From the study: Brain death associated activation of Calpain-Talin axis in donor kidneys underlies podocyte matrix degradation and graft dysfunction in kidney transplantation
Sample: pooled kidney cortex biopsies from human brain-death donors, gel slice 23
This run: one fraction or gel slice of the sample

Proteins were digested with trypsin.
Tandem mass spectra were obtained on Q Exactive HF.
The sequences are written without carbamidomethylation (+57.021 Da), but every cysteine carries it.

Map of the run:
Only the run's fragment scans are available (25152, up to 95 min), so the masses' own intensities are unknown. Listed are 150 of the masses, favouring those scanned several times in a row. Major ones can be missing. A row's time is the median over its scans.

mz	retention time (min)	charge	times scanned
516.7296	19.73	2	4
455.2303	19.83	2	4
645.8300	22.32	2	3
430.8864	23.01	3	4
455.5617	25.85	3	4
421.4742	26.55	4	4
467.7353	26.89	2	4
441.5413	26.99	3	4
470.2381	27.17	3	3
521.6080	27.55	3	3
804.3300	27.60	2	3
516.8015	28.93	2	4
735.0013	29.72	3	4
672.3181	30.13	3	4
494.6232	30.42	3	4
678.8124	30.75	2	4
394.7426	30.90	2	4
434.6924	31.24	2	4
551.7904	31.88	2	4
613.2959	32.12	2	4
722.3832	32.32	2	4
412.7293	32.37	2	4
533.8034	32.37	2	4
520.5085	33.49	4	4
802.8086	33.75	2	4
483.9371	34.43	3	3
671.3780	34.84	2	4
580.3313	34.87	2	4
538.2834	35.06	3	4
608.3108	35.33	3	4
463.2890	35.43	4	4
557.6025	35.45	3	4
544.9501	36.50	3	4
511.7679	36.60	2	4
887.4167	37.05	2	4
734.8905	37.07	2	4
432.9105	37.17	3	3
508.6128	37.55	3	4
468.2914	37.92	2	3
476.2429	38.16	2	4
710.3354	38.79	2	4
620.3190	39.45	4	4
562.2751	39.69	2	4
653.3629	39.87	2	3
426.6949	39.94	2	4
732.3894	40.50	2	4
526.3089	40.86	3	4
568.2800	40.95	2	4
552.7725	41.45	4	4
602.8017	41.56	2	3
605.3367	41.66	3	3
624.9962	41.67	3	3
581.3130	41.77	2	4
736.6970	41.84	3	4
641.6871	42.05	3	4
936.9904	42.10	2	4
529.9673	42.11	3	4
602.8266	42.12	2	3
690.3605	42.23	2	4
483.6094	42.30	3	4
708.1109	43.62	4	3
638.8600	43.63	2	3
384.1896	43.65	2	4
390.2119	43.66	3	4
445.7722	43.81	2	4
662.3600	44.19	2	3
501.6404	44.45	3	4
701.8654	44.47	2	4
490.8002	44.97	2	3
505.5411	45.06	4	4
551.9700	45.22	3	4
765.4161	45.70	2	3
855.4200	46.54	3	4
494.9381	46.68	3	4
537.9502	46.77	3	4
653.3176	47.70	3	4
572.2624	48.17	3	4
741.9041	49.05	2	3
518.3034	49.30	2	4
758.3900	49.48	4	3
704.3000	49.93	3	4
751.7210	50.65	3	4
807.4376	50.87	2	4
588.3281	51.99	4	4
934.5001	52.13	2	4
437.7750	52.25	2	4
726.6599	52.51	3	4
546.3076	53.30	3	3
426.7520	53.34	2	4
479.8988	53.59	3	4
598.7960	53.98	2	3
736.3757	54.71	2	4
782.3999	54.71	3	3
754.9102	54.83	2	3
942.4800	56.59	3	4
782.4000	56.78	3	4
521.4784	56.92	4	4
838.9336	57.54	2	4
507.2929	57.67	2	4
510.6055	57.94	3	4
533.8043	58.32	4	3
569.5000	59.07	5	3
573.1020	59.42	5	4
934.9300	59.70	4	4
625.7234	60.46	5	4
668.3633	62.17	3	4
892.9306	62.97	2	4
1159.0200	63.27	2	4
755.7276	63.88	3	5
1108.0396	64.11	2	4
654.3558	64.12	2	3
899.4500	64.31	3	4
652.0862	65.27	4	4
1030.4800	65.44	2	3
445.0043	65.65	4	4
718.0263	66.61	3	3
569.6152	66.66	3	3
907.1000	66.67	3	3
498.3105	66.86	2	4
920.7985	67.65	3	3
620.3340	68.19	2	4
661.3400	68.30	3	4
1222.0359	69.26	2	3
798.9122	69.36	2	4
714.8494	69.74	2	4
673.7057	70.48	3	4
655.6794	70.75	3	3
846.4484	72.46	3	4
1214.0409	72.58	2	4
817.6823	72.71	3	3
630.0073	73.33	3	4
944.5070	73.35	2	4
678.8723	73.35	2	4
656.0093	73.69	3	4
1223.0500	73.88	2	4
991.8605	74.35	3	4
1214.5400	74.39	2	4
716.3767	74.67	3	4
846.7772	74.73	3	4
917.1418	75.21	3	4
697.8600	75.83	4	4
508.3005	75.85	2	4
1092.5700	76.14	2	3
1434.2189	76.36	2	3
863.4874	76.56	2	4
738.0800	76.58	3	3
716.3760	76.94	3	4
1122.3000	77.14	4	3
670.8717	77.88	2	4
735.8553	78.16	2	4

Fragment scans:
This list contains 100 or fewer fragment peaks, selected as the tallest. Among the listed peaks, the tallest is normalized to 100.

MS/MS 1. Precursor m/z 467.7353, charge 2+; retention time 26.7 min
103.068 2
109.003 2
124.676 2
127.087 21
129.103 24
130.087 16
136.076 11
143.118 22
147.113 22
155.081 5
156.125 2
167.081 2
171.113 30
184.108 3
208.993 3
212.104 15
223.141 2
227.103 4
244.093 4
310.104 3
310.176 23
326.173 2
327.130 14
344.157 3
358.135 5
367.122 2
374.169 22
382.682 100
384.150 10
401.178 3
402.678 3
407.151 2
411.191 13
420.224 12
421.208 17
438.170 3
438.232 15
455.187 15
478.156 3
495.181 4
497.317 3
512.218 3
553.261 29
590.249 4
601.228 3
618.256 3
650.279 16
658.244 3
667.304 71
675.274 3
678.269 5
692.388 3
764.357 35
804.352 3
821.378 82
Marked peaks:
m/z 147.11: y1 +K
m/z 310.18: y2 +Y
m/z 438.23: y3 +Q
m/z 553.26: y4 +D
m/z 667.30: y5 +N
m/z 764.36: y6 +P
m/z 382.68: y6 2+
m/z 821.38: y7 +G
m/z 411.19: y7 2+
m/z 171.11: b2 +LG
m/z 129.10: y1-H2O
m/z 130.09: y1-NH3
m/z 420.22: y3-H2O
m/z 421.21: y3-NH3
m/z 650.28: y5-NH3
m/z 374.17: y6-NH3 2+
m/z 804.35: y7-NH3
m/z 402.68: y7-NH3 2+
m/z 143.12: a2
m/z 127.09: internal-GP-CO
m/z 155.08: internal-GP
m/z 184.11: internal-PN-CO
m/z 212.10: internal-PN
m/z 244.09: internal-DQ
m/z 327.13: internal-PND
m/z 358.14: internal-NDQ
m/z 384.15: internal-GPND
m/z 455.19: internal-PNDQ
m/z 136.08: imm Y
Candidate: LGPNDQYK
Confidence in the match: confident, 99%
Source protein: Cytochrome c oxidase subunit NDUFA4 (NDUFA4, O00483)

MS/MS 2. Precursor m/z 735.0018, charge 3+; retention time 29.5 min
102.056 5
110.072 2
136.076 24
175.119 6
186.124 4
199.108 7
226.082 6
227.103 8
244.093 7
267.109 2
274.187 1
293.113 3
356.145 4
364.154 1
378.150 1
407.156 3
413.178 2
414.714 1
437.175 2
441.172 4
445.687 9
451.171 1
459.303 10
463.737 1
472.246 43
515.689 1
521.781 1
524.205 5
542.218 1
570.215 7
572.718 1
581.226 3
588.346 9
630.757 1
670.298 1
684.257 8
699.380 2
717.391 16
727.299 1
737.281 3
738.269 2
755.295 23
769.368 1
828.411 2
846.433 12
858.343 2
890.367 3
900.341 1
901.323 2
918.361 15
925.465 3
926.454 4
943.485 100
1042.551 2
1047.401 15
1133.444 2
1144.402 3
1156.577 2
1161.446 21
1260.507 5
Marked peaks:
m/z 175.12: y1 +R
m/z 274.19: y2 +V
m/z 459.30: y4 +GK
m/z 588.35: y5 +E
m/z 717.39: y6 +E
m/z 846.43: y7 +E
m/z 943.49: y8 +P
m/z 472.25: y8 2+
m/z 1042.55: y9 +V
m/z 521.78: y9 2+
m/z 441.17: b4
m/z 570.22: b5 +E
m/z 684.26: b6 +N
m/z 755.30: b7 +A
m/z 378.15: b7 2+
m/z 918.36: b8 +Y
m/z 1047.40: b9 +E
m/z 524.21: b9 2+
m/z 1161.45: b10 +N
m/z 581.23: b10 2+
m/z 1260.51: b11 +V
m/z 630.76: b11 2+
m/z 699.38: y6-H2O
m/z 414.71: y7-H2O 2+
m/z 925.47: y8-H2O
m/z 926.45: y8-NH3
m/z 463.74: y8-NH3 2+
m/z 737.28: b7-H2O
m/z 738.27: b7-NH3
m/z 900.34: b8-H2O
m/z 451.17: b8-NH3 2+
m/z 515.69: b9-NH3 2+
m/z 572.72: b10-NH3 2+
m/z 413.18: a4
m/z 542.22: a5
m/z 727.30: a7
m/z 890.37: a8
m/z 1133.44: a10
m/z 186.12: internal-GK
m/z 199.11: internal-PE-CO
m/z 226.08: internal-EN-H2O
m/z 227.10: internal-PE
m/z 244.09: internal-EN
m/z 267.11: internal-EH
m/z 293.11: internal-YE
m/z 356.15: internal-PEE
m/z 407.16: internal-YEN
m/z 102.06: imm E
m/z 110.07: imm H
m/z 136.08: imm Y
Candidate: SSEHENAYENVPEEEGKVR
Confidence in the match: confident, 99%
Source protein: PDZK1-interacting protein 1 (PDZK1IP1, Q13113)

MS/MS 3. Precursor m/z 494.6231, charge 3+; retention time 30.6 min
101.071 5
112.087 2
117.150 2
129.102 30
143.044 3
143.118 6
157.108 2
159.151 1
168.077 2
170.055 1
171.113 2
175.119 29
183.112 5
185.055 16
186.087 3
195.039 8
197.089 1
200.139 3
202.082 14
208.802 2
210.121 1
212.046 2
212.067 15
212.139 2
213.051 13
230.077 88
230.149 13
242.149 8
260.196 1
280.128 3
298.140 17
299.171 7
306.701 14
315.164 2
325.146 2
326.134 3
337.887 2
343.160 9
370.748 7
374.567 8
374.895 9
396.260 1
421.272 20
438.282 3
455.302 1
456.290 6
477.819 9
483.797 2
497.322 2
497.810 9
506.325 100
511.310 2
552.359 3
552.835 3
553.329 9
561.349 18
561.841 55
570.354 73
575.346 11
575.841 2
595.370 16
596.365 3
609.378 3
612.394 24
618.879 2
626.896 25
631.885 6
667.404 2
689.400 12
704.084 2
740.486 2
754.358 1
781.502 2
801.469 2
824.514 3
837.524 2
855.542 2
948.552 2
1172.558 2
Marked peaks:
m/z 175.12: y1 +R
m/z 612.39: y5
m/z 306.70: y5 2+
m/z 740.49: y6 +K
m/z 370.75: y6 2+
m/z 421.27: y7 2+ +T
m/z 477.82: y8 2+ +I
m/z 506.33: y9 2+ +G
m/z 570.35: y10 2+ +Q
m/z 626.90: y11 2+ +I
m/z 230.08: b2 +DN
m/z 343.16: b3 +I
m/z 157.11: y1-H2O
m/z 595.37: y5-NH3
m/z 824.51: y7-NH3
m/z 497.32: y9-H2O 2+
m/z 497.81: y9-NH3 2+
m/z 561.35: y10-H2O 2+
m/z 561.84: y10-NH3 2+
m/z 212.07: b2-H2O
m/z 213.05: b2-NH3
m/z 326.13: b3-NH3
m/z 202.08: a2
m/z 315.16: a3
m/z 143.12: internal-GI-CO
m/z 171.11: internal-GI
m/z 186.09: internal-QG
m/z 212.14: internal-TK-H2O
m/z 230.15: internal-TK
m/z 242.15: internal-IQ
m/z 299.17: internal-IQG
m/z 438.28: internal-PAIR
m/z 101.07: imm Q
m/z 112.09: imm R-NH3
Candidate: DNIQGITKPAIRR
Confidence in the match: confident, 99%
Source protein: Histone H4 (H4C1, P62805)

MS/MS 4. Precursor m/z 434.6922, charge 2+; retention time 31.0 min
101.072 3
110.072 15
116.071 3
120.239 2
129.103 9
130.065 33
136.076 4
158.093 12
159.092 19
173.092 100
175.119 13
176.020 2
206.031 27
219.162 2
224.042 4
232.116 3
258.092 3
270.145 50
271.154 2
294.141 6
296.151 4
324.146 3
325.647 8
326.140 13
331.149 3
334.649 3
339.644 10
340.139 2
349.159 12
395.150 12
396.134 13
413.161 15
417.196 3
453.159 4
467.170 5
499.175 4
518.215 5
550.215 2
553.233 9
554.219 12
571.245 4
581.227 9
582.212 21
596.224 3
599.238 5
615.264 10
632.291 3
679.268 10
Marked peaks:
m/z 173.09: y2 +PG
m/z 270.15: y3 +P
m/z 413.16: b3 +QM(ox)H
m/z 599.24: b4 +W
m/z 258.09: b2-H2O
m/z 349.16: b3-CH4SO
m/z 395.15: b3-H2O
m/z 396.13: b3-NH3
m/z 581.23: b4-H2O
m/z 582.21: b4-NH3
m/z 632.29: b5-CH4SO
m/z 679.27: b5-NH3
m/z 339.64: b5-H2O 2+
m/z 340.14: b5-NH3 2+
m/z 101.07: a1
m/z 571.25: a4
m/z 296.15: internal-HW-CO
m/z 324.15: internal-HW
m/z 110.07: imm H
m/z 159.09: imm W
Candidate: QM(ox)HWPPG
Confidence in the match: fairly confident, 90%
Source protein: Adenosine 5'-monophosphoramidase HINT1 (HINT1, P49773)

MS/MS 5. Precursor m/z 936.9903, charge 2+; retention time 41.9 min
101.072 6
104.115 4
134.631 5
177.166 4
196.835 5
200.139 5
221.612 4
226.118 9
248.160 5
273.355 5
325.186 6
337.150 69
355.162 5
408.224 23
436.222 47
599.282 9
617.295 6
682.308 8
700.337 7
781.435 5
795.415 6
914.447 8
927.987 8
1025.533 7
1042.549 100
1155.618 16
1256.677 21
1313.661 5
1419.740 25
Marked peaks:
m/z 248.16: y2 +TK
m/z 1042.55: y9
m/z 1155.62: y10 +L
m/z 1256.68: y11 +T
m/z 1419.74: y12 +Y
m/z 355.16: b3 +EPQ
m/z 617.30: b5 +VY
m/z 1025.53: b9
m/z 337.15: b3-H2O
m/z 436.22: b4-H2O
m/z 599.28: b5-H2O
m/z 700.34: b6-H2O
m/z 927.99: prec-H2O 2+
m/z 226.12: internal-PQ
m/z 325.19: internal-PQV
m/z 101.07: imm Q
Candidate: EPQVYTLPPSRDELTK
Confidence in the match: fairly confident, 90%
Source protein: Immunoglobulin gamma-1 heavy chain (P0DOX5) (or a close relative)

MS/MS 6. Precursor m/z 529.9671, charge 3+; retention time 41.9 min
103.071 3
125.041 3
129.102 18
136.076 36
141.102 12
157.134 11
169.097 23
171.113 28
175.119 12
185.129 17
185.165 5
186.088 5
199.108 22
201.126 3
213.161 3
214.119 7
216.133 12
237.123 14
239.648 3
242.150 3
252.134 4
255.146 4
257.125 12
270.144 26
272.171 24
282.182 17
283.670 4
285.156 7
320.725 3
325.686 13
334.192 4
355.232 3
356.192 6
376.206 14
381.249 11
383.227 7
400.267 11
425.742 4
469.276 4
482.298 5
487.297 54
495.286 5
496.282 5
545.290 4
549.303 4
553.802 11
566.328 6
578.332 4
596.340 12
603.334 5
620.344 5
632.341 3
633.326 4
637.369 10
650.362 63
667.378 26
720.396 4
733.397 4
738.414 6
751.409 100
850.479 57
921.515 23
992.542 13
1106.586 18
Marked peaks:
m/z 175.12: y1 +R
m/z 272.17: y2 +P
m/z 400.27: y3 +K
m/z 487.30: y4 +S
m/z 650.36: y5 +Y
m/z 325.69: y5 2+
m/z 751.41: y6 +T
m/z 376.21: y6 2+
m/z 850.48: y7 +V
m/z 425.74: y7 2+
m/z 921.52: y8 +A
m/z 1106.59: y10 +NA
m/z 553.80: y10 2+
m/z 603.33: y11 2+ +V
m/z 496.28: y14 3+ +PAL
m/z 199.11: b2 +TP
m/z 270.14: b3 +A
m/z 383.23: b4 +L
m/z 482.30: b5 +V
m/z 596.34: b6 +N
m/z 667.38: b7 +A
m/z 738.41: b8 +A
m/z 255.15: y2-NH3
m/z 733.40: y6-H2O
m/z 545.29: y10-NH3 2+
m/z 252.13: b3-H2O
m/z 578.33: b6-H2O
m/z 171.11: a2
m/z 242.15: a3
m/z 355.23: a4
m/z 141.10: internal-PA-CO
m/z 157.13: internal-AL-CO
m/z 169.10: internal-PA
m/z 185.13: internal-AL
m/z 185.17: internal-LV-CO
m/z 186.09: internal-NA
m/z 213.16: internal-LV
m/z 214.12: internal-VN
m/z 216.13: internal-SK
m/z 257.13: internal-NAA
m/z 282.18: internal-PAL
m/z 285.16: internal-VNA
m/z 356.19: internal-VNAA
m/z 381.25: internal-PALV
m/z 566.33: internal-PALVNA
m/z 136.08: imm Y
Candidate: TPALVNAAVTYSKPR
Confidence in the match: confident, 98%
Source protein: ATP synthase F(0) complex subunit g, mitochondrial (ATP5MG, O75964)

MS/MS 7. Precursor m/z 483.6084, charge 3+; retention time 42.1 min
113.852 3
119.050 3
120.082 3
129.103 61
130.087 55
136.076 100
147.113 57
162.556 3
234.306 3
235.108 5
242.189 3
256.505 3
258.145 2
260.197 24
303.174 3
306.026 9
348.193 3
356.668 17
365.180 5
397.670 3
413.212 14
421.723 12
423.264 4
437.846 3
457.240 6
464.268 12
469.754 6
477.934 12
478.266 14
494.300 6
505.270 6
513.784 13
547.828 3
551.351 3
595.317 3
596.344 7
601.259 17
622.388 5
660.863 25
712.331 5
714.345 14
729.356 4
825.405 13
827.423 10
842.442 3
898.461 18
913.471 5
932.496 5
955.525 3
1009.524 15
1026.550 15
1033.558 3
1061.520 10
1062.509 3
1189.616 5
Marked peaks:
m/z 147.11: y1 +K
m/z 260.20: y2 +L
m/z 423.26: y3 +Y
m/z 494.30: y4 +A
m/z 596.34: y10 2+
m/z 660.86: y11 2+ +E
m/z 258.15: b2 +KE
m/z 729.36: b6
m/z 365.18: b6 2+
m/z 842.44: b7 +L
m/z 421.72: b7 2+
m/z 955.53: b8 +I
m/z 478.27: b8 2+
m/z 513.78: b9 2+ +A
m/z 1189.62: b10 +Y
m/z 595.32: b10 2+
m/z 129.10: y1-H2O
m/z 130.09: y1-NH3
m/z 242.19: y2-H2O
m/z 712.33: b6-NH3
m/z 356.67: b6-NH3 2+
m/z 825.41: b7-NH3
m/z 413.21: b7-NH3 2+
m/z 469.75: b8-NH3 2+
m/z 505.27: b9-NH3 2+
m/z 477.93: prec-NH3 3+
m/z 235.11: internal-AY
m/z 348.19: internal-IAY
m/z 136.08: imm Y
Candidate: KEERADLIAYLK
Confidence in the match: confident, 99%
Source protein: Cytochrome c (CYCS, P99999)

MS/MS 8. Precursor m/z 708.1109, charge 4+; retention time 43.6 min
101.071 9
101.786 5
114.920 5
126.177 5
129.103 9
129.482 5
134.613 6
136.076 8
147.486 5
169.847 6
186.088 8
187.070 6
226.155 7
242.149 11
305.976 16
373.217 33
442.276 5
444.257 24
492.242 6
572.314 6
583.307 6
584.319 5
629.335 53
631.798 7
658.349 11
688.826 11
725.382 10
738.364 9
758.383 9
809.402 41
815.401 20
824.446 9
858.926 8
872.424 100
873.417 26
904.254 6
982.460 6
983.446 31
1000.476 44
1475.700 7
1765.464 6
Marked peaks:
m/z 373.22: y3 +PTR
m/z 444.26: y4 +A
m/z 572.31: y5 +Q
m/z 629.34: y6 +G
m/z 758.38: y7 +E
m/z 815.40: y8 +G
m/z 872.42: y9 +G
m/z 1000.48: y10 +Q
m/z 242.15: b3 +AGI
m/z 725.38: b7
m/z 824.45: b8 +V
m/z 658.35: b12 2+
m/z 809.40: b15 2+ +MGN
m/z 858.93: b16 2+ +V
m/z 982.46: y10-H2O
m/z 983.45: y10-NH3
m/z 101.07: a2
m/z 186.09: internal-QG
m/z 187.07: internal-GE
m/z 226.16: internal-PK
m/z 492.24: internal-KEAY
m/z 583.31: internal-PKEEV
m/z 136.08: imm Y
Candidate: AGIPKEEVKEAYMGNVLQGGEGQAPTR
Confidence in the match: confident, 99%
Source protein: Acetyl-CoA acetyltransferase, mitochondrial (ACAT1, P24752)

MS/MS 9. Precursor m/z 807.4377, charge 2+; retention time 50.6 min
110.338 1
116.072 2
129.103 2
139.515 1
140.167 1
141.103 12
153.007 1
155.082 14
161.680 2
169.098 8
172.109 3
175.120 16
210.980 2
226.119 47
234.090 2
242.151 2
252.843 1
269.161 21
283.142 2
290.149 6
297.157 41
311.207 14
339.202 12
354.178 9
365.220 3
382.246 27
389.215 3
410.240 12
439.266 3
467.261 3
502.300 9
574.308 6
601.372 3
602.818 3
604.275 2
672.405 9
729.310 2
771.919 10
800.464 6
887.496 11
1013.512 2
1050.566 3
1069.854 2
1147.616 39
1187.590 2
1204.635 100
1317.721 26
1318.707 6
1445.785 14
Marked peaks:
m/z 175.12: y1 +R
m/z 290.15: y2 +D
m/z 389.22: y3 +V
m/z 502.30: y4 +L
m/z 601.37: y5 +V
m/z 672.41: y6 +A
m/z 800.46: y7 +Q
m/z 887.50: y8 +S
m/z 1050.57: y9 +Y
m/z 1147.62: y10 +P
m/z 574.31: y10 2+
m/z 1204.64: y11 +G
m/z 602.82: y11 2+
m/z 1317.72: y12 +I
m/z 1445.79: y14 +GA
m/z 771.92: y15 2+ +P
m/z 169.10: b2 +AP
m/z 226.12: b3 +G
m/z 297.16: b4 +A
m/z 410.24: b5 +I
m/z 467.26: b6 +G
m/z 1013.51: b11
m/z 141.10: a2
m/z 269.16: a4
m/z 382.25: a5
m/z 439.27: a6
m/z 155.08: internal-PG
m/z 242.15: internal-GAI
m/z 339.20: internal-PGAI
Candidate: APGAIGPYSQAVLVDR
Confidence in the match: confident, 99%
Source protein: 2-iminobutanoate/2-iminopropanoate deaminase (RIDA, P52758)

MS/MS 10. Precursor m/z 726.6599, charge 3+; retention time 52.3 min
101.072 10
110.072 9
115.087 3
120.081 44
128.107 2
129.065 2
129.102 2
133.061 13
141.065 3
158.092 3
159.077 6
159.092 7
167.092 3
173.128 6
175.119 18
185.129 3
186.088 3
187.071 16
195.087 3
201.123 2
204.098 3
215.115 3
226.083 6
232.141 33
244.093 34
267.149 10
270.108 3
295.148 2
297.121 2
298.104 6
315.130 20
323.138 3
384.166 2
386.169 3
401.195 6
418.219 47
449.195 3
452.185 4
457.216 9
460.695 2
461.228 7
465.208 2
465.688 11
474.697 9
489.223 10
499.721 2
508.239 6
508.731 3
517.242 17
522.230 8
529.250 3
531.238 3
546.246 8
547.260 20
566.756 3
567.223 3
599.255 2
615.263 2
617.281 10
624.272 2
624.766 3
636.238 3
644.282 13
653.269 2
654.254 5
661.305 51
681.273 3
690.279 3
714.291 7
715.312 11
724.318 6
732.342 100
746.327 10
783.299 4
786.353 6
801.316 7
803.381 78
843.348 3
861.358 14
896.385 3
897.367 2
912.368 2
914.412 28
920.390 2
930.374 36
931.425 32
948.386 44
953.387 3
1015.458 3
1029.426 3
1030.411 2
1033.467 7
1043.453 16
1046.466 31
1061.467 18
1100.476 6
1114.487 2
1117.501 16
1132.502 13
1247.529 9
Marked peaks:
m/z 175.12: y1 +R
m/z 232.14: y2 +G
m/z 418.22: y3 +W
m/z 547.26: y4 +E
m/z 661.31: y5 +N
m/z 732.34: y6 +A
m/z 803.38: y7 +A
m/z 931.43: y8 +Q
m/z 1046.47: y9 +D
m/z 1117.50: y10 +A
m/z 295.15: b2 +FF
m/z 489.22: b4 +GH
m/z 546.25: b5 +G
m/z 617.28: b6 +A
m/z 746.33: b7 +E
m/z 861.36: b8 +D
m/z 948.39: b9 +S
m/z 474.70: b9 2+
m/z 1061.47: b10 +L
m/z 531.24: b10 2+
m/z 1132.50: b11 +A
m/z 566.76: b11 2+
m/z 1247.53: b12 +D
m/z 624.27: b12 2+
m/z 158.09: y1-NH3
m/z 215.12: y2-NH3
m/z 401.20: y3-NH3
m/z 529.25: y4-H2O
m/z 644.28: y5-NH3
m/z 715.31: y6-NH3
m/z 786.35: y7-NH3
m/z 914.41: y8-NH3
m/z 457.22: y8-H2O 2+
m/z 1029.43: y9-NH3
m/z 1100.48: y10-NH3
m/z 843.35: b8-H2O
m/z 930.37: b9-H2O
m/z 465.69: b9-H2O 2+
m/z 1043.45: b10-H2O
m/z 522.23: b10-H2O 2+
m/z 1114.49: b11-H2O
m/z 615.26: b12-H2O 2+
m/z 267.15: a2
m/z 461.23: a4
m/z 920.39: a9
m/z 1033.47: a10
m/z 129.07: internal-GA
m/z 159.08: internal-AD-CO
m/z 167.09: internal-GH-CO
m/z 173.13: internal-SL-CO
m/z 185.13: internal-LA
m/z 186.09: internal-AN
m/z 187.07: internal-AD
m/z 195.09: internal-GH
m/z 201.12: internal-SL
m/z 244.09: internal-DQ
m/z 315.13: internal-ADQ
m/z 386.17: internal-ADQA
m/z 101.07: imm Q
m/z 110.07: imm H
m/z 120.08: imm F
m/z 159.09: imm W
Candidate: FFGHGAEDSLADQAANEWGR
Confidence in the match: confident, 99%
Source protein: Serum amyloid A-1 protein (SAA1, P0DJI8)

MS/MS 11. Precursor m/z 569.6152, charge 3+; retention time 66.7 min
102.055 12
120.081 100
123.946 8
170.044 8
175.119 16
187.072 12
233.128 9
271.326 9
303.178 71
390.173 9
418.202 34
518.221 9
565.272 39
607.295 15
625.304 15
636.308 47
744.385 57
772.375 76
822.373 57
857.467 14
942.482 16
Marked peaks:
m/z 175.12: y1 +R
m/z 303.18: y3 +GA
m/z 418.20: y4 +D
m/z 565.27: y5 +F
m/z 636.31: y6 +A
m/z 822.37: y8 +GE
m/z 625.30: b5
m/z 772.38: b6 +F
m/z 942.48: b8 +LG
m/z 607.30: b5-H2O
m/z 744.39: a6
m/z 187.07: internal-GE
m/z 102.06: imm E
m/z 120.08: imm F
Candidate: RSFFSFLGEAFDGAR
Confidence in the match: confident, 99%
Source protein: Serum amyloid A-2 protein (SAA2, P0DJI9) (or a close relative)

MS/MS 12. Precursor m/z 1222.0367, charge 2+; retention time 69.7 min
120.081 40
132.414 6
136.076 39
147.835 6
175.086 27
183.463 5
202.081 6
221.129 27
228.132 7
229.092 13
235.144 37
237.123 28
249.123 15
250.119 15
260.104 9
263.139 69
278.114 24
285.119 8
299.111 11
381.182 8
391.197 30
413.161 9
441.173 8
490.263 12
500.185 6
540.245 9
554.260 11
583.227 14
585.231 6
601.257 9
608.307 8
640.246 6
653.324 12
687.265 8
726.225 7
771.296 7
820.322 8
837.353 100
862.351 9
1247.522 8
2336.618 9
Marked peaks:
m/z 237.12: y2 +FA
m/z 263.14: b2 +VY
m/z 490.26: b4 +IN
m/z 653.32: b5 +Y
m/z 235.14: a2
m/z 391.20: internal-YIN
m/z 441.17: internal-NYY
m/z 554.26: internal-YINY
m/z 120.08: imm F
m/z 136.08: imm Y
Candidate: VYINYYDM(ox)NAANVGWNNSTFA
Confidence in the match: tentative, 60%
Could also be: other, tentative, 40%
Source protein: Macrophage migration inhibitory factor (MIF, P14174), if the peptide is right

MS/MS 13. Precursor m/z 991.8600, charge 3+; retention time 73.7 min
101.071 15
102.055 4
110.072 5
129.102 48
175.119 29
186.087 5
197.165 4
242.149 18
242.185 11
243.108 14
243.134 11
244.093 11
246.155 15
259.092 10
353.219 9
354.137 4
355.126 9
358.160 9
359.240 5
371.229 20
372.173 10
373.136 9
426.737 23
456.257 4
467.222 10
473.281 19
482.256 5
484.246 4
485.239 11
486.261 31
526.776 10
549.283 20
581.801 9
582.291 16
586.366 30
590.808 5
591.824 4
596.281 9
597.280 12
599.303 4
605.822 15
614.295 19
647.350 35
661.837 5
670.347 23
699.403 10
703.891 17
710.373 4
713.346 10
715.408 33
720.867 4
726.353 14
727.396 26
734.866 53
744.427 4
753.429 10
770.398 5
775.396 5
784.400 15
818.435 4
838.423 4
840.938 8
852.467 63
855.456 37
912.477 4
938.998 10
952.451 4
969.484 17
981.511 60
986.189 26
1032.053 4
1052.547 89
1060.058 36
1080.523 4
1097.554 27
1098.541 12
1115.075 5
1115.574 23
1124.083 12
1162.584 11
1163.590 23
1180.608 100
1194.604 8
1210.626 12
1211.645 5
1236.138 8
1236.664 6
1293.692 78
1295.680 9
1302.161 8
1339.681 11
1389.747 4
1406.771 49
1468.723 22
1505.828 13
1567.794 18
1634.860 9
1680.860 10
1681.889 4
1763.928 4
Marked peaks:
m/z 175.12: y1 +R
m/z 246.16: y2 +A
m/z 359.24: y3 +L
m/z 473.28: y4 +N
m/z 586.37: y5 +L
m/z 715.41: y6 +E
m/z 852.47: y7 +H
m/z 426.74: y7 2+
m/z 981.51: y8 +E
m/z 1052.55: y9 +A
m/z 526.78: y9 2+
m/z 1180.61: y10 +Q
m/z 590.81: y10 2+
m/z 1293.69: y11 +L
m/z 647.35: y11 2+
m/z 1406.77: y12 +I
m/z 703.89: y12 2+
m/z 1505.83: y13 +V
m/z 753.43: y13 2+
m/z 1634.86: y14 +E
m/z 1763.93: y15 +E
m/z 939.00: y16 2+ +L
m/z 1060.06: y19 2+ +GGQ
m/z 1124.08: y20 2+ +Q
m/z 1302.16: y23 2+ +DQL
m/z 242.19: b2 +KL
m/z 371.23: b3 +E
m/z 486.26: b4 +D
m/z 727.40: b6 +QL
m/z 855.46: b7 +Q
m/z 912.48: b8 +G
m/z 969.48: b9 +G
m/z 1097.55: b10 +Q
m/z 549.28: b10 2+
m/z 1210.63: b11 +L
m/z 605.82: b11 2+
m/z 1339.68: b12 +E
m/z 670.35: b12 2+
m/z 1468.72: b13 +E
m/z 734.87: b13 2+
m/z 1567.79: b14 +V
m/z 784.40: b14 2+
m/z 1680.86: b15 +I
m/z 840.94: b15 2+
m/z 1194.60: b21 2+
m/z 456.26: y4-NH3
m/z 482.26: y8-H2O 2+
m/z 1162.58: y10-H2O
m/z 1163.59: y10-NH3
m/z 581.80: y10-H2O 2+
m/z 582.29: y10-NH3 2+
m/z 1389.75: y12-NH3
m/z 744.43: y13-H2O 2+
m/z 1115.08: y20-H2O 2+
m/z 1115.57: y20-NH3 2+
m/z 1236.14: y22-NH3 2+
m/z 353.22: b3-H2O
m/z 597.28: b5-NH3
m/z 710.37: b6-NH3
m/z 838.42: b7-NH3
m/z 1080.52: b10-NH3
m/z 661.84: b12-NH3 2+
m/z 726.35: b13-NH3 2+
m/z 775.40: b14-H2O 2+
m/z 699.40: a6
m/z 986.19: prec-NH3 3+
m/z 186.09: internal-QG
m/z 242.15: internal-QL
m/z 243.11: internal-QGG
m/z 243.13: internal-LE
m/z 244.09: internal-DQ
m/z 259.09: internal-EE
m/z 355.13: internal-EDQ-H2O
m/z 358.16: internal-LED
m/z 372.17: internal-LEE
m/z 373.14: internal-EDQ
m/z 101.07: imm Q
m/z 102.06: imm E
m/z 110.07: imm H
Candidate: KLEDQLQGGQLEEVILQAEHELNLAR
Confidence in the match: confident, 99%
Source protein: NADH dehydrogenase [ubiquinone] 1 alpha subcomplex subunit 5 (NDUFA5, Q16718)

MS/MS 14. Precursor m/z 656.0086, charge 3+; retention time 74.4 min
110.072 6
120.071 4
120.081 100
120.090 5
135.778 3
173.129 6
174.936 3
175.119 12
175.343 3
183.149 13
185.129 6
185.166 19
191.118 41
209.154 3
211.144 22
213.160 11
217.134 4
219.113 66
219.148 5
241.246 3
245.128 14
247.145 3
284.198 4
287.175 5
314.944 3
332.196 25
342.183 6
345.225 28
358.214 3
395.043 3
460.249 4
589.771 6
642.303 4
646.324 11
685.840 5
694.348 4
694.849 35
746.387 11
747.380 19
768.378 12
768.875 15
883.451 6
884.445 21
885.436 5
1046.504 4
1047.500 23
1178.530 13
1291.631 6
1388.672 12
Marked peaks:
m/z 175.12: y1 +R
m/z 345.23: y3 +GI
m/z 460.25: y4 +N(deam)
m/z 646.32: y5 +W
m/z 747.38: y6 +T
m/z 884.45: y7 +H
m/z 1047.50: y8 +Y
m/z 1178.53: y9 +M
m/z 589.77: y9 2+
m/z 1291.63: y10 +L
m/z 1388.67: y11 +P
m/z 694.85: y11 2+
m/z 768.38: y12 2+ +F
m/z 219.11: b2 +FA
m/z 332.20: b3 +L
m/z 685.84: y11-H2O 2+
m/z 191.12: a2
m/z 183.15: internal-PL-CO
m/z 185.13: internal-AL
m/z 185.17: internal-LV-CO
m/z 211.14: internal-PL
m/z 213.16: internal-LV
m/z 217.13: internal-FP-CO
m/z 219.15: internal-VF-CO
m/z 245.13: internal-FP
m/z 247.15: internal-VF
m/z 284.20: internal-ALV
m/z 342.18: internal-PLM
m/z 358.21: internal-FPL
m/z 642.30: internal-PLMYH
m/z 110.07: imm H
m/z 120.08: imm F
m/z 768.88: y12 2+ M+1
Candidate: FALVFPLMYHTWN(deam)GIR
Confidence in the match: confident, 99%
Source protein: Succinate dehydrogenase cytochrome b560 subunit, mitochondrial (SDHC, Q99643)

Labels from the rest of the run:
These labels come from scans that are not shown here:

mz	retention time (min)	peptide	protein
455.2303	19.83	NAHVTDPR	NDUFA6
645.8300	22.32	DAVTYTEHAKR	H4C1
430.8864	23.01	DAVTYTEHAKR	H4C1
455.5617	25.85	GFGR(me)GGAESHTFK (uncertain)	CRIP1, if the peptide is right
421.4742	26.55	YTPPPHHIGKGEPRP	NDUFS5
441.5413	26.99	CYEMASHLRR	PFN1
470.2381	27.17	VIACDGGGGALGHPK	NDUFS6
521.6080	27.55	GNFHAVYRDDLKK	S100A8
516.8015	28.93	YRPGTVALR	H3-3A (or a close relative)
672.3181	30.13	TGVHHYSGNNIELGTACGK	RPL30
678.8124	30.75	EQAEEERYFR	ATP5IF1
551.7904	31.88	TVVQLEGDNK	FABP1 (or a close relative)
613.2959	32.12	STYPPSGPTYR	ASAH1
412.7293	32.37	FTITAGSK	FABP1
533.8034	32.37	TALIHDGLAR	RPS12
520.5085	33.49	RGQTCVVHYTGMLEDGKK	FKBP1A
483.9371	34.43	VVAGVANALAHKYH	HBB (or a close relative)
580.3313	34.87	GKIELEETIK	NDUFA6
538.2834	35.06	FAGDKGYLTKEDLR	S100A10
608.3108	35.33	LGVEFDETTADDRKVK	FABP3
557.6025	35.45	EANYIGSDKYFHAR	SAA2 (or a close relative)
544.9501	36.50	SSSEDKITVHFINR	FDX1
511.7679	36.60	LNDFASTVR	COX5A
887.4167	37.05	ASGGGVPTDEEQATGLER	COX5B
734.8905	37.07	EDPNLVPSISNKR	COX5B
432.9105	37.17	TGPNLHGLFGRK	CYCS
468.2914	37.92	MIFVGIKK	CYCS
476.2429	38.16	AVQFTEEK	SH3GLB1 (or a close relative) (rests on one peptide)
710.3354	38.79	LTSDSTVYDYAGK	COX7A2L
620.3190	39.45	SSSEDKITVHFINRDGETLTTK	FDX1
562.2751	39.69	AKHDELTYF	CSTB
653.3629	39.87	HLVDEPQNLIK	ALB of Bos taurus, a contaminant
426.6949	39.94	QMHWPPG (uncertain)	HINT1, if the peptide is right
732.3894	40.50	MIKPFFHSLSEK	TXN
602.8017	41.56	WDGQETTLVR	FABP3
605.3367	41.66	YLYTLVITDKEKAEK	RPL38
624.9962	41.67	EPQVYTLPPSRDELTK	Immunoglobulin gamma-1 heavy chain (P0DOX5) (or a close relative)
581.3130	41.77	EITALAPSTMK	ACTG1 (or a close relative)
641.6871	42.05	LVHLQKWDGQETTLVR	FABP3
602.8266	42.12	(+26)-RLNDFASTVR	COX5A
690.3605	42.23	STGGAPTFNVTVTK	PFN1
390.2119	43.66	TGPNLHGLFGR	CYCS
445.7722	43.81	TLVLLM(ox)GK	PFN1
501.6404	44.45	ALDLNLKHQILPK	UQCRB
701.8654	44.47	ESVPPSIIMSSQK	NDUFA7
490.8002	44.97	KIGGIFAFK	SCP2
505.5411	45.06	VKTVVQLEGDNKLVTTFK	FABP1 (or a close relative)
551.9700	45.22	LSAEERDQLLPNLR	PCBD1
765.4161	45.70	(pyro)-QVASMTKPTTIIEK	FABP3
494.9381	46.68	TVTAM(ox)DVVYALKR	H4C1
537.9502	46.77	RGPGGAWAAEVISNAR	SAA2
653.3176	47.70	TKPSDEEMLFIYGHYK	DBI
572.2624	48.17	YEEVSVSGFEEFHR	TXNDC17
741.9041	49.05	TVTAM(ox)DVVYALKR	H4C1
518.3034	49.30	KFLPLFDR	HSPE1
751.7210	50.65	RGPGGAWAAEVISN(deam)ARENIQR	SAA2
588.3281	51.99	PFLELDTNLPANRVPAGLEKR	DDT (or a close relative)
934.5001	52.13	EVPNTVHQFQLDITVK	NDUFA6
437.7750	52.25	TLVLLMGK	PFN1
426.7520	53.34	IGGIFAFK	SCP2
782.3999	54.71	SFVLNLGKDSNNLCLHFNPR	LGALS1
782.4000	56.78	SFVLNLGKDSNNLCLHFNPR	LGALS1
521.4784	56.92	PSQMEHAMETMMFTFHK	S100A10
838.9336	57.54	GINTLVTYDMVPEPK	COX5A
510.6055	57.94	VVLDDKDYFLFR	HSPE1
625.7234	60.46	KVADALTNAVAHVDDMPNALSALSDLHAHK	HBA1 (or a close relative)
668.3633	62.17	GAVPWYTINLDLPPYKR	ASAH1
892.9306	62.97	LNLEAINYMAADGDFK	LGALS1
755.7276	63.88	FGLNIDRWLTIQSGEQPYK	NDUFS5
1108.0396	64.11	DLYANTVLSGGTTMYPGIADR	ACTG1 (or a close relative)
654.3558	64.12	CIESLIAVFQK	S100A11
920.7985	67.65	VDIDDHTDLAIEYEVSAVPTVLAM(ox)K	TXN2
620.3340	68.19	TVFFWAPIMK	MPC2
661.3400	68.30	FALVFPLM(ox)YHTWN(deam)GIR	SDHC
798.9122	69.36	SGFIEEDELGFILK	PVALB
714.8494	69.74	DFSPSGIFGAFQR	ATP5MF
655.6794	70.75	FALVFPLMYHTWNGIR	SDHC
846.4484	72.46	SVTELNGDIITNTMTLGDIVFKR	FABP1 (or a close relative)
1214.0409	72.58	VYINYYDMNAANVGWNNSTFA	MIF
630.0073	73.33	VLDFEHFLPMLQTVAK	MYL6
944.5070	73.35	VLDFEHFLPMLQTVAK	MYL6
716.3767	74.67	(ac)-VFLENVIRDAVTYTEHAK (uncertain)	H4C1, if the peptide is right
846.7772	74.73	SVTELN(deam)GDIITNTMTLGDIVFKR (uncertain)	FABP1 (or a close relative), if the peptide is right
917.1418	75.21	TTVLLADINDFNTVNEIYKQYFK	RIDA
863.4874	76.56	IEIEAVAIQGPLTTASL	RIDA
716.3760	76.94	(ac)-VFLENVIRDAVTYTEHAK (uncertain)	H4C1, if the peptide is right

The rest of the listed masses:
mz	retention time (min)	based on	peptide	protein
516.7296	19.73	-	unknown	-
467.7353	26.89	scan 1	LGPNDQYK	NDUFA4
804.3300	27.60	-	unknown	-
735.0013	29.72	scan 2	SSEHENAYENVPEEEGKVR	PDZK1IP1
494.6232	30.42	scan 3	DNIQGITKPAIRR	H4C1
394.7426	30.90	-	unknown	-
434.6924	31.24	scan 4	QM(ox)HWPPG	HINT1
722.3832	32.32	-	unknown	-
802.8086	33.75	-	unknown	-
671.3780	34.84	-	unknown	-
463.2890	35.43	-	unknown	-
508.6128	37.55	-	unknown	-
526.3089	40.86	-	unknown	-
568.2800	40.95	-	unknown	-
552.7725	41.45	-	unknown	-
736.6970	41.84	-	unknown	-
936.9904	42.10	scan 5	EPQVYTLPPSRDELTK	Immunoglobulin gamma-1 heavy chain (P0DOX5) (or a close relative)
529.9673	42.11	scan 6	TPALVNAAVTYSKPR	ATP5MG
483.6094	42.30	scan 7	KEERADLIAYLK	CYCS
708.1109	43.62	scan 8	AGIPKEEVKEAYMGNVLQGGEGQAPTR	ACAT1
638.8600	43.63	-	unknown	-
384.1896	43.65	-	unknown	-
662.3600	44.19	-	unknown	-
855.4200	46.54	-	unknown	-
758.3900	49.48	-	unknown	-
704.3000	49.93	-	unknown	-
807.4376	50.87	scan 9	APGAIGPYSQAVLVDR	RIDA
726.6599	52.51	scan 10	FFGHGAEDSLADQAANEWGR	SAA1
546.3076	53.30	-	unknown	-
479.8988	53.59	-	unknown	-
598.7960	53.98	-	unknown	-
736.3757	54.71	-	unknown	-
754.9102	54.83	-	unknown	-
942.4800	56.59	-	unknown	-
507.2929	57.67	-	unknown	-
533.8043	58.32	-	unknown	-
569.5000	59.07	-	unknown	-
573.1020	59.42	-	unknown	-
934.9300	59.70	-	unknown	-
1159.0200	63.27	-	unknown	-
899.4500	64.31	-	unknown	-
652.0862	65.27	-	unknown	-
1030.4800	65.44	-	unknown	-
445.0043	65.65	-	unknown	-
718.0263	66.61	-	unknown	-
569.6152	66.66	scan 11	RSFFSFLGEAFDGAR	SAA2 (or a close relative)
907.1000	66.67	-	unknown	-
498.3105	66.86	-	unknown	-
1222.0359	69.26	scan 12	VYINYYDM(ox)NAANVGWNNSTFA (uncertain)	MIF, if the peptide is right
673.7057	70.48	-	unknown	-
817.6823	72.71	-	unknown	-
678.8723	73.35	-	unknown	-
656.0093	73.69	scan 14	FALVFPLMYHTWN(deam)GIR	SDHC
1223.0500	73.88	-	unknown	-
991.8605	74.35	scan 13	KLEDQLQGGQLEEVILQAEHELNLAR	NDUFA5
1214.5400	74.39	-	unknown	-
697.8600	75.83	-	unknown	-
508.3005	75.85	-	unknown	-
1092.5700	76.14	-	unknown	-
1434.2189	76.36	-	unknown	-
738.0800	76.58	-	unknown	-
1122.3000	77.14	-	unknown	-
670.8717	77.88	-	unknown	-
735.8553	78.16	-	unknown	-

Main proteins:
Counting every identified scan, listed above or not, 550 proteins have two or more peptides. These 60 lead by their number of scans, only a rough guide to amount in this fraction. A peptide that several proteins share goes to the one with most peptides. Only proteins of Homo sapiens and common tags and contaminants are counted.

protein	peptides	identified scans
Histone H4 (H4C1, P62805)	24	389
2-iminobutanoate/2-iminopropanoate deaminase (RIDA, P52758)	15	152
Fatty acid-binding protein, liver (FABP1, P07148)	22	102
10 kDa heat shock protein, mitochondrial (HSPE1, P61604)	23	101
Profilin-1 (PFN1, P07737)	21	100
Macrophage migration inhibitory factor (MIF, P14174)	5	72
Fatty acid-binding protein, heart (FABP3, P05413)	17	66
D-dopachrome decarboxylase (DDT, P30046)	10	66
Adenosine 5'-monophosphoramidase HINT1 (HINT1, P49773)	12	64
Thioredoxin (TXN, P10599)	11	62
Actin, cytoplasmic 2 (ACTG1, P63261)	24	56
Cytochrome c (CYCS, P99999)	18	53
Hemoglobin subunit alpha (HBA1, P69905)	9	52
Sterol carrier protein 2 (SCP2, P22307)	24	48
Cytochrome c oxidase subunit 5A, mitochondrial (COX5A, P20674)	12	47
Hemoglobin subunit beta (HBB, P68871)	16	46
Cytochrome b-c1 complex subunit 7 (UQCRB, P14927)	16	43
Galectin-1 (LGALS1, P09382)	13	43
Cytochrome c oxidase subunit 5B, mitochondrial (COX5B, P10606)	19	40
CDGSH iron-sulfur domain-containing protein 1 (CISD1, Q9NZ45)	11	40
Cytochrome b-c1 complex subunit 8 (UQCRQ, O14949)	11	38
Succinate dehydrogenase cytochrome b560 subunit, mitochondrial (SDHC, Q99643)	7	35
Albumin (ALB, P02769, Bos taurus), a common contaminant	22	34
NADH dehydrogenase [ubiquinone] iron-sulfur protein 5 (NDUFS5, O43920)	14	34
Lysozyme C (LYZ, P61626)	13	33
NADH dehydrogenase [ubiquinone] 1 alpha subcomplex subunit 5 (NDUFA5, Q16718)	12	30
Profilin-2 (PFN2, P35080)	17	29
Histone H2B type 1-D (H2BC5, P58876) (or a close relative)	10	29
Albumin (ALB, P02768)	24	28
ATP synthase F(0) complex subunit g, mitochondrial (ATP5MG, O75964)	10	28
Acyl-CoA-binding protein (DBI, P07108)	12	27
Cytochrome c oxidase subunit 6A1, mitochondrial (COX6A1, P12074)	6	27
Cytochrome c oxidase subunit 6B1 (COX6B1, P14854)	11	26
Histone H1.4 (H1-4, P10412)	18	25
Retinol-binding protein 4 (RBP4, P02753)	14	24
14 kDa phosphohistidine phosphatase (PHPT1, Q9NRX4)	9	24
Protein S100-A11 (S100A11, P31949)	8	24
Small ribosomal subunit protein eS12 (RPS12, P25398)	15	23
Serum amyloid A-2 protein (SAA2, P0DJI9)	11	23
Histone H3.3 (H3-3A, P84243)	10	23
NADH dehydrogenase [ubiquinone] 1 alpha subcomplex subunit 7 (NDUFA7, O95182)	15	22
NADH dehydrogenase [ubiquinone] 1 subunit C2 (NDUFC2, O95298)	12	22
Protein S100-A10 (S100A10, P60903)	10	22
Myosin light polypeptide 6 (MYL6, P60660)	10	22
NADH dehydrogenase [ubiquinone] 1 alpha subcomplex subunit 11 (NDUFA11, Q86Y39)	10	22
NADH dehydrogenase [ubiquinone] 1 alpha subcomplex subunit 6 (NDUFA6, P56556)	10	22
Cytochrome c oxidase subunit NDUFA4 (NDUFA4, O00483)	8	22
ATP synthase F(0) complex subunit f, mitochondrial (ATP5MF, P56134)	7	22
Coactosin-like protein (COTL1, Q14019)	16	21
Thioredoxin domain-containing protein 17 (TXNDC17, Q9BRA2)	9	21
Large ribosomal subunit protein eL33 (RPL35A, P18077)	14	20
Large ribosomal subunit protein eL30 (RPL30, P62888)	10	20
Mitochondrial pyruvate carrier 2 (MPC2, O95563)	7	20
Cystatin-B (CSTB, P04080)	7	20
Keratin, type II cytoskeletal 1 (KRT1, P04264), a common contaminant	17	19
Glyceraldehyde-3-phosphate dehydrogenase (GAPDH, P04406)	16	19
Cytosolic non-specific dipeptidase (CNDP2, Q96KP4)	13	19
Cytochrome c oxidase subunit 6C (COX6C, P09669)	10	19
Pterin-4-alpha-carbinolamine dehydratase (PCBD1, P61457)	9	19
Alpha-ketoglutarate dehydrogenase component 4 (KGD4, P82909)	8	19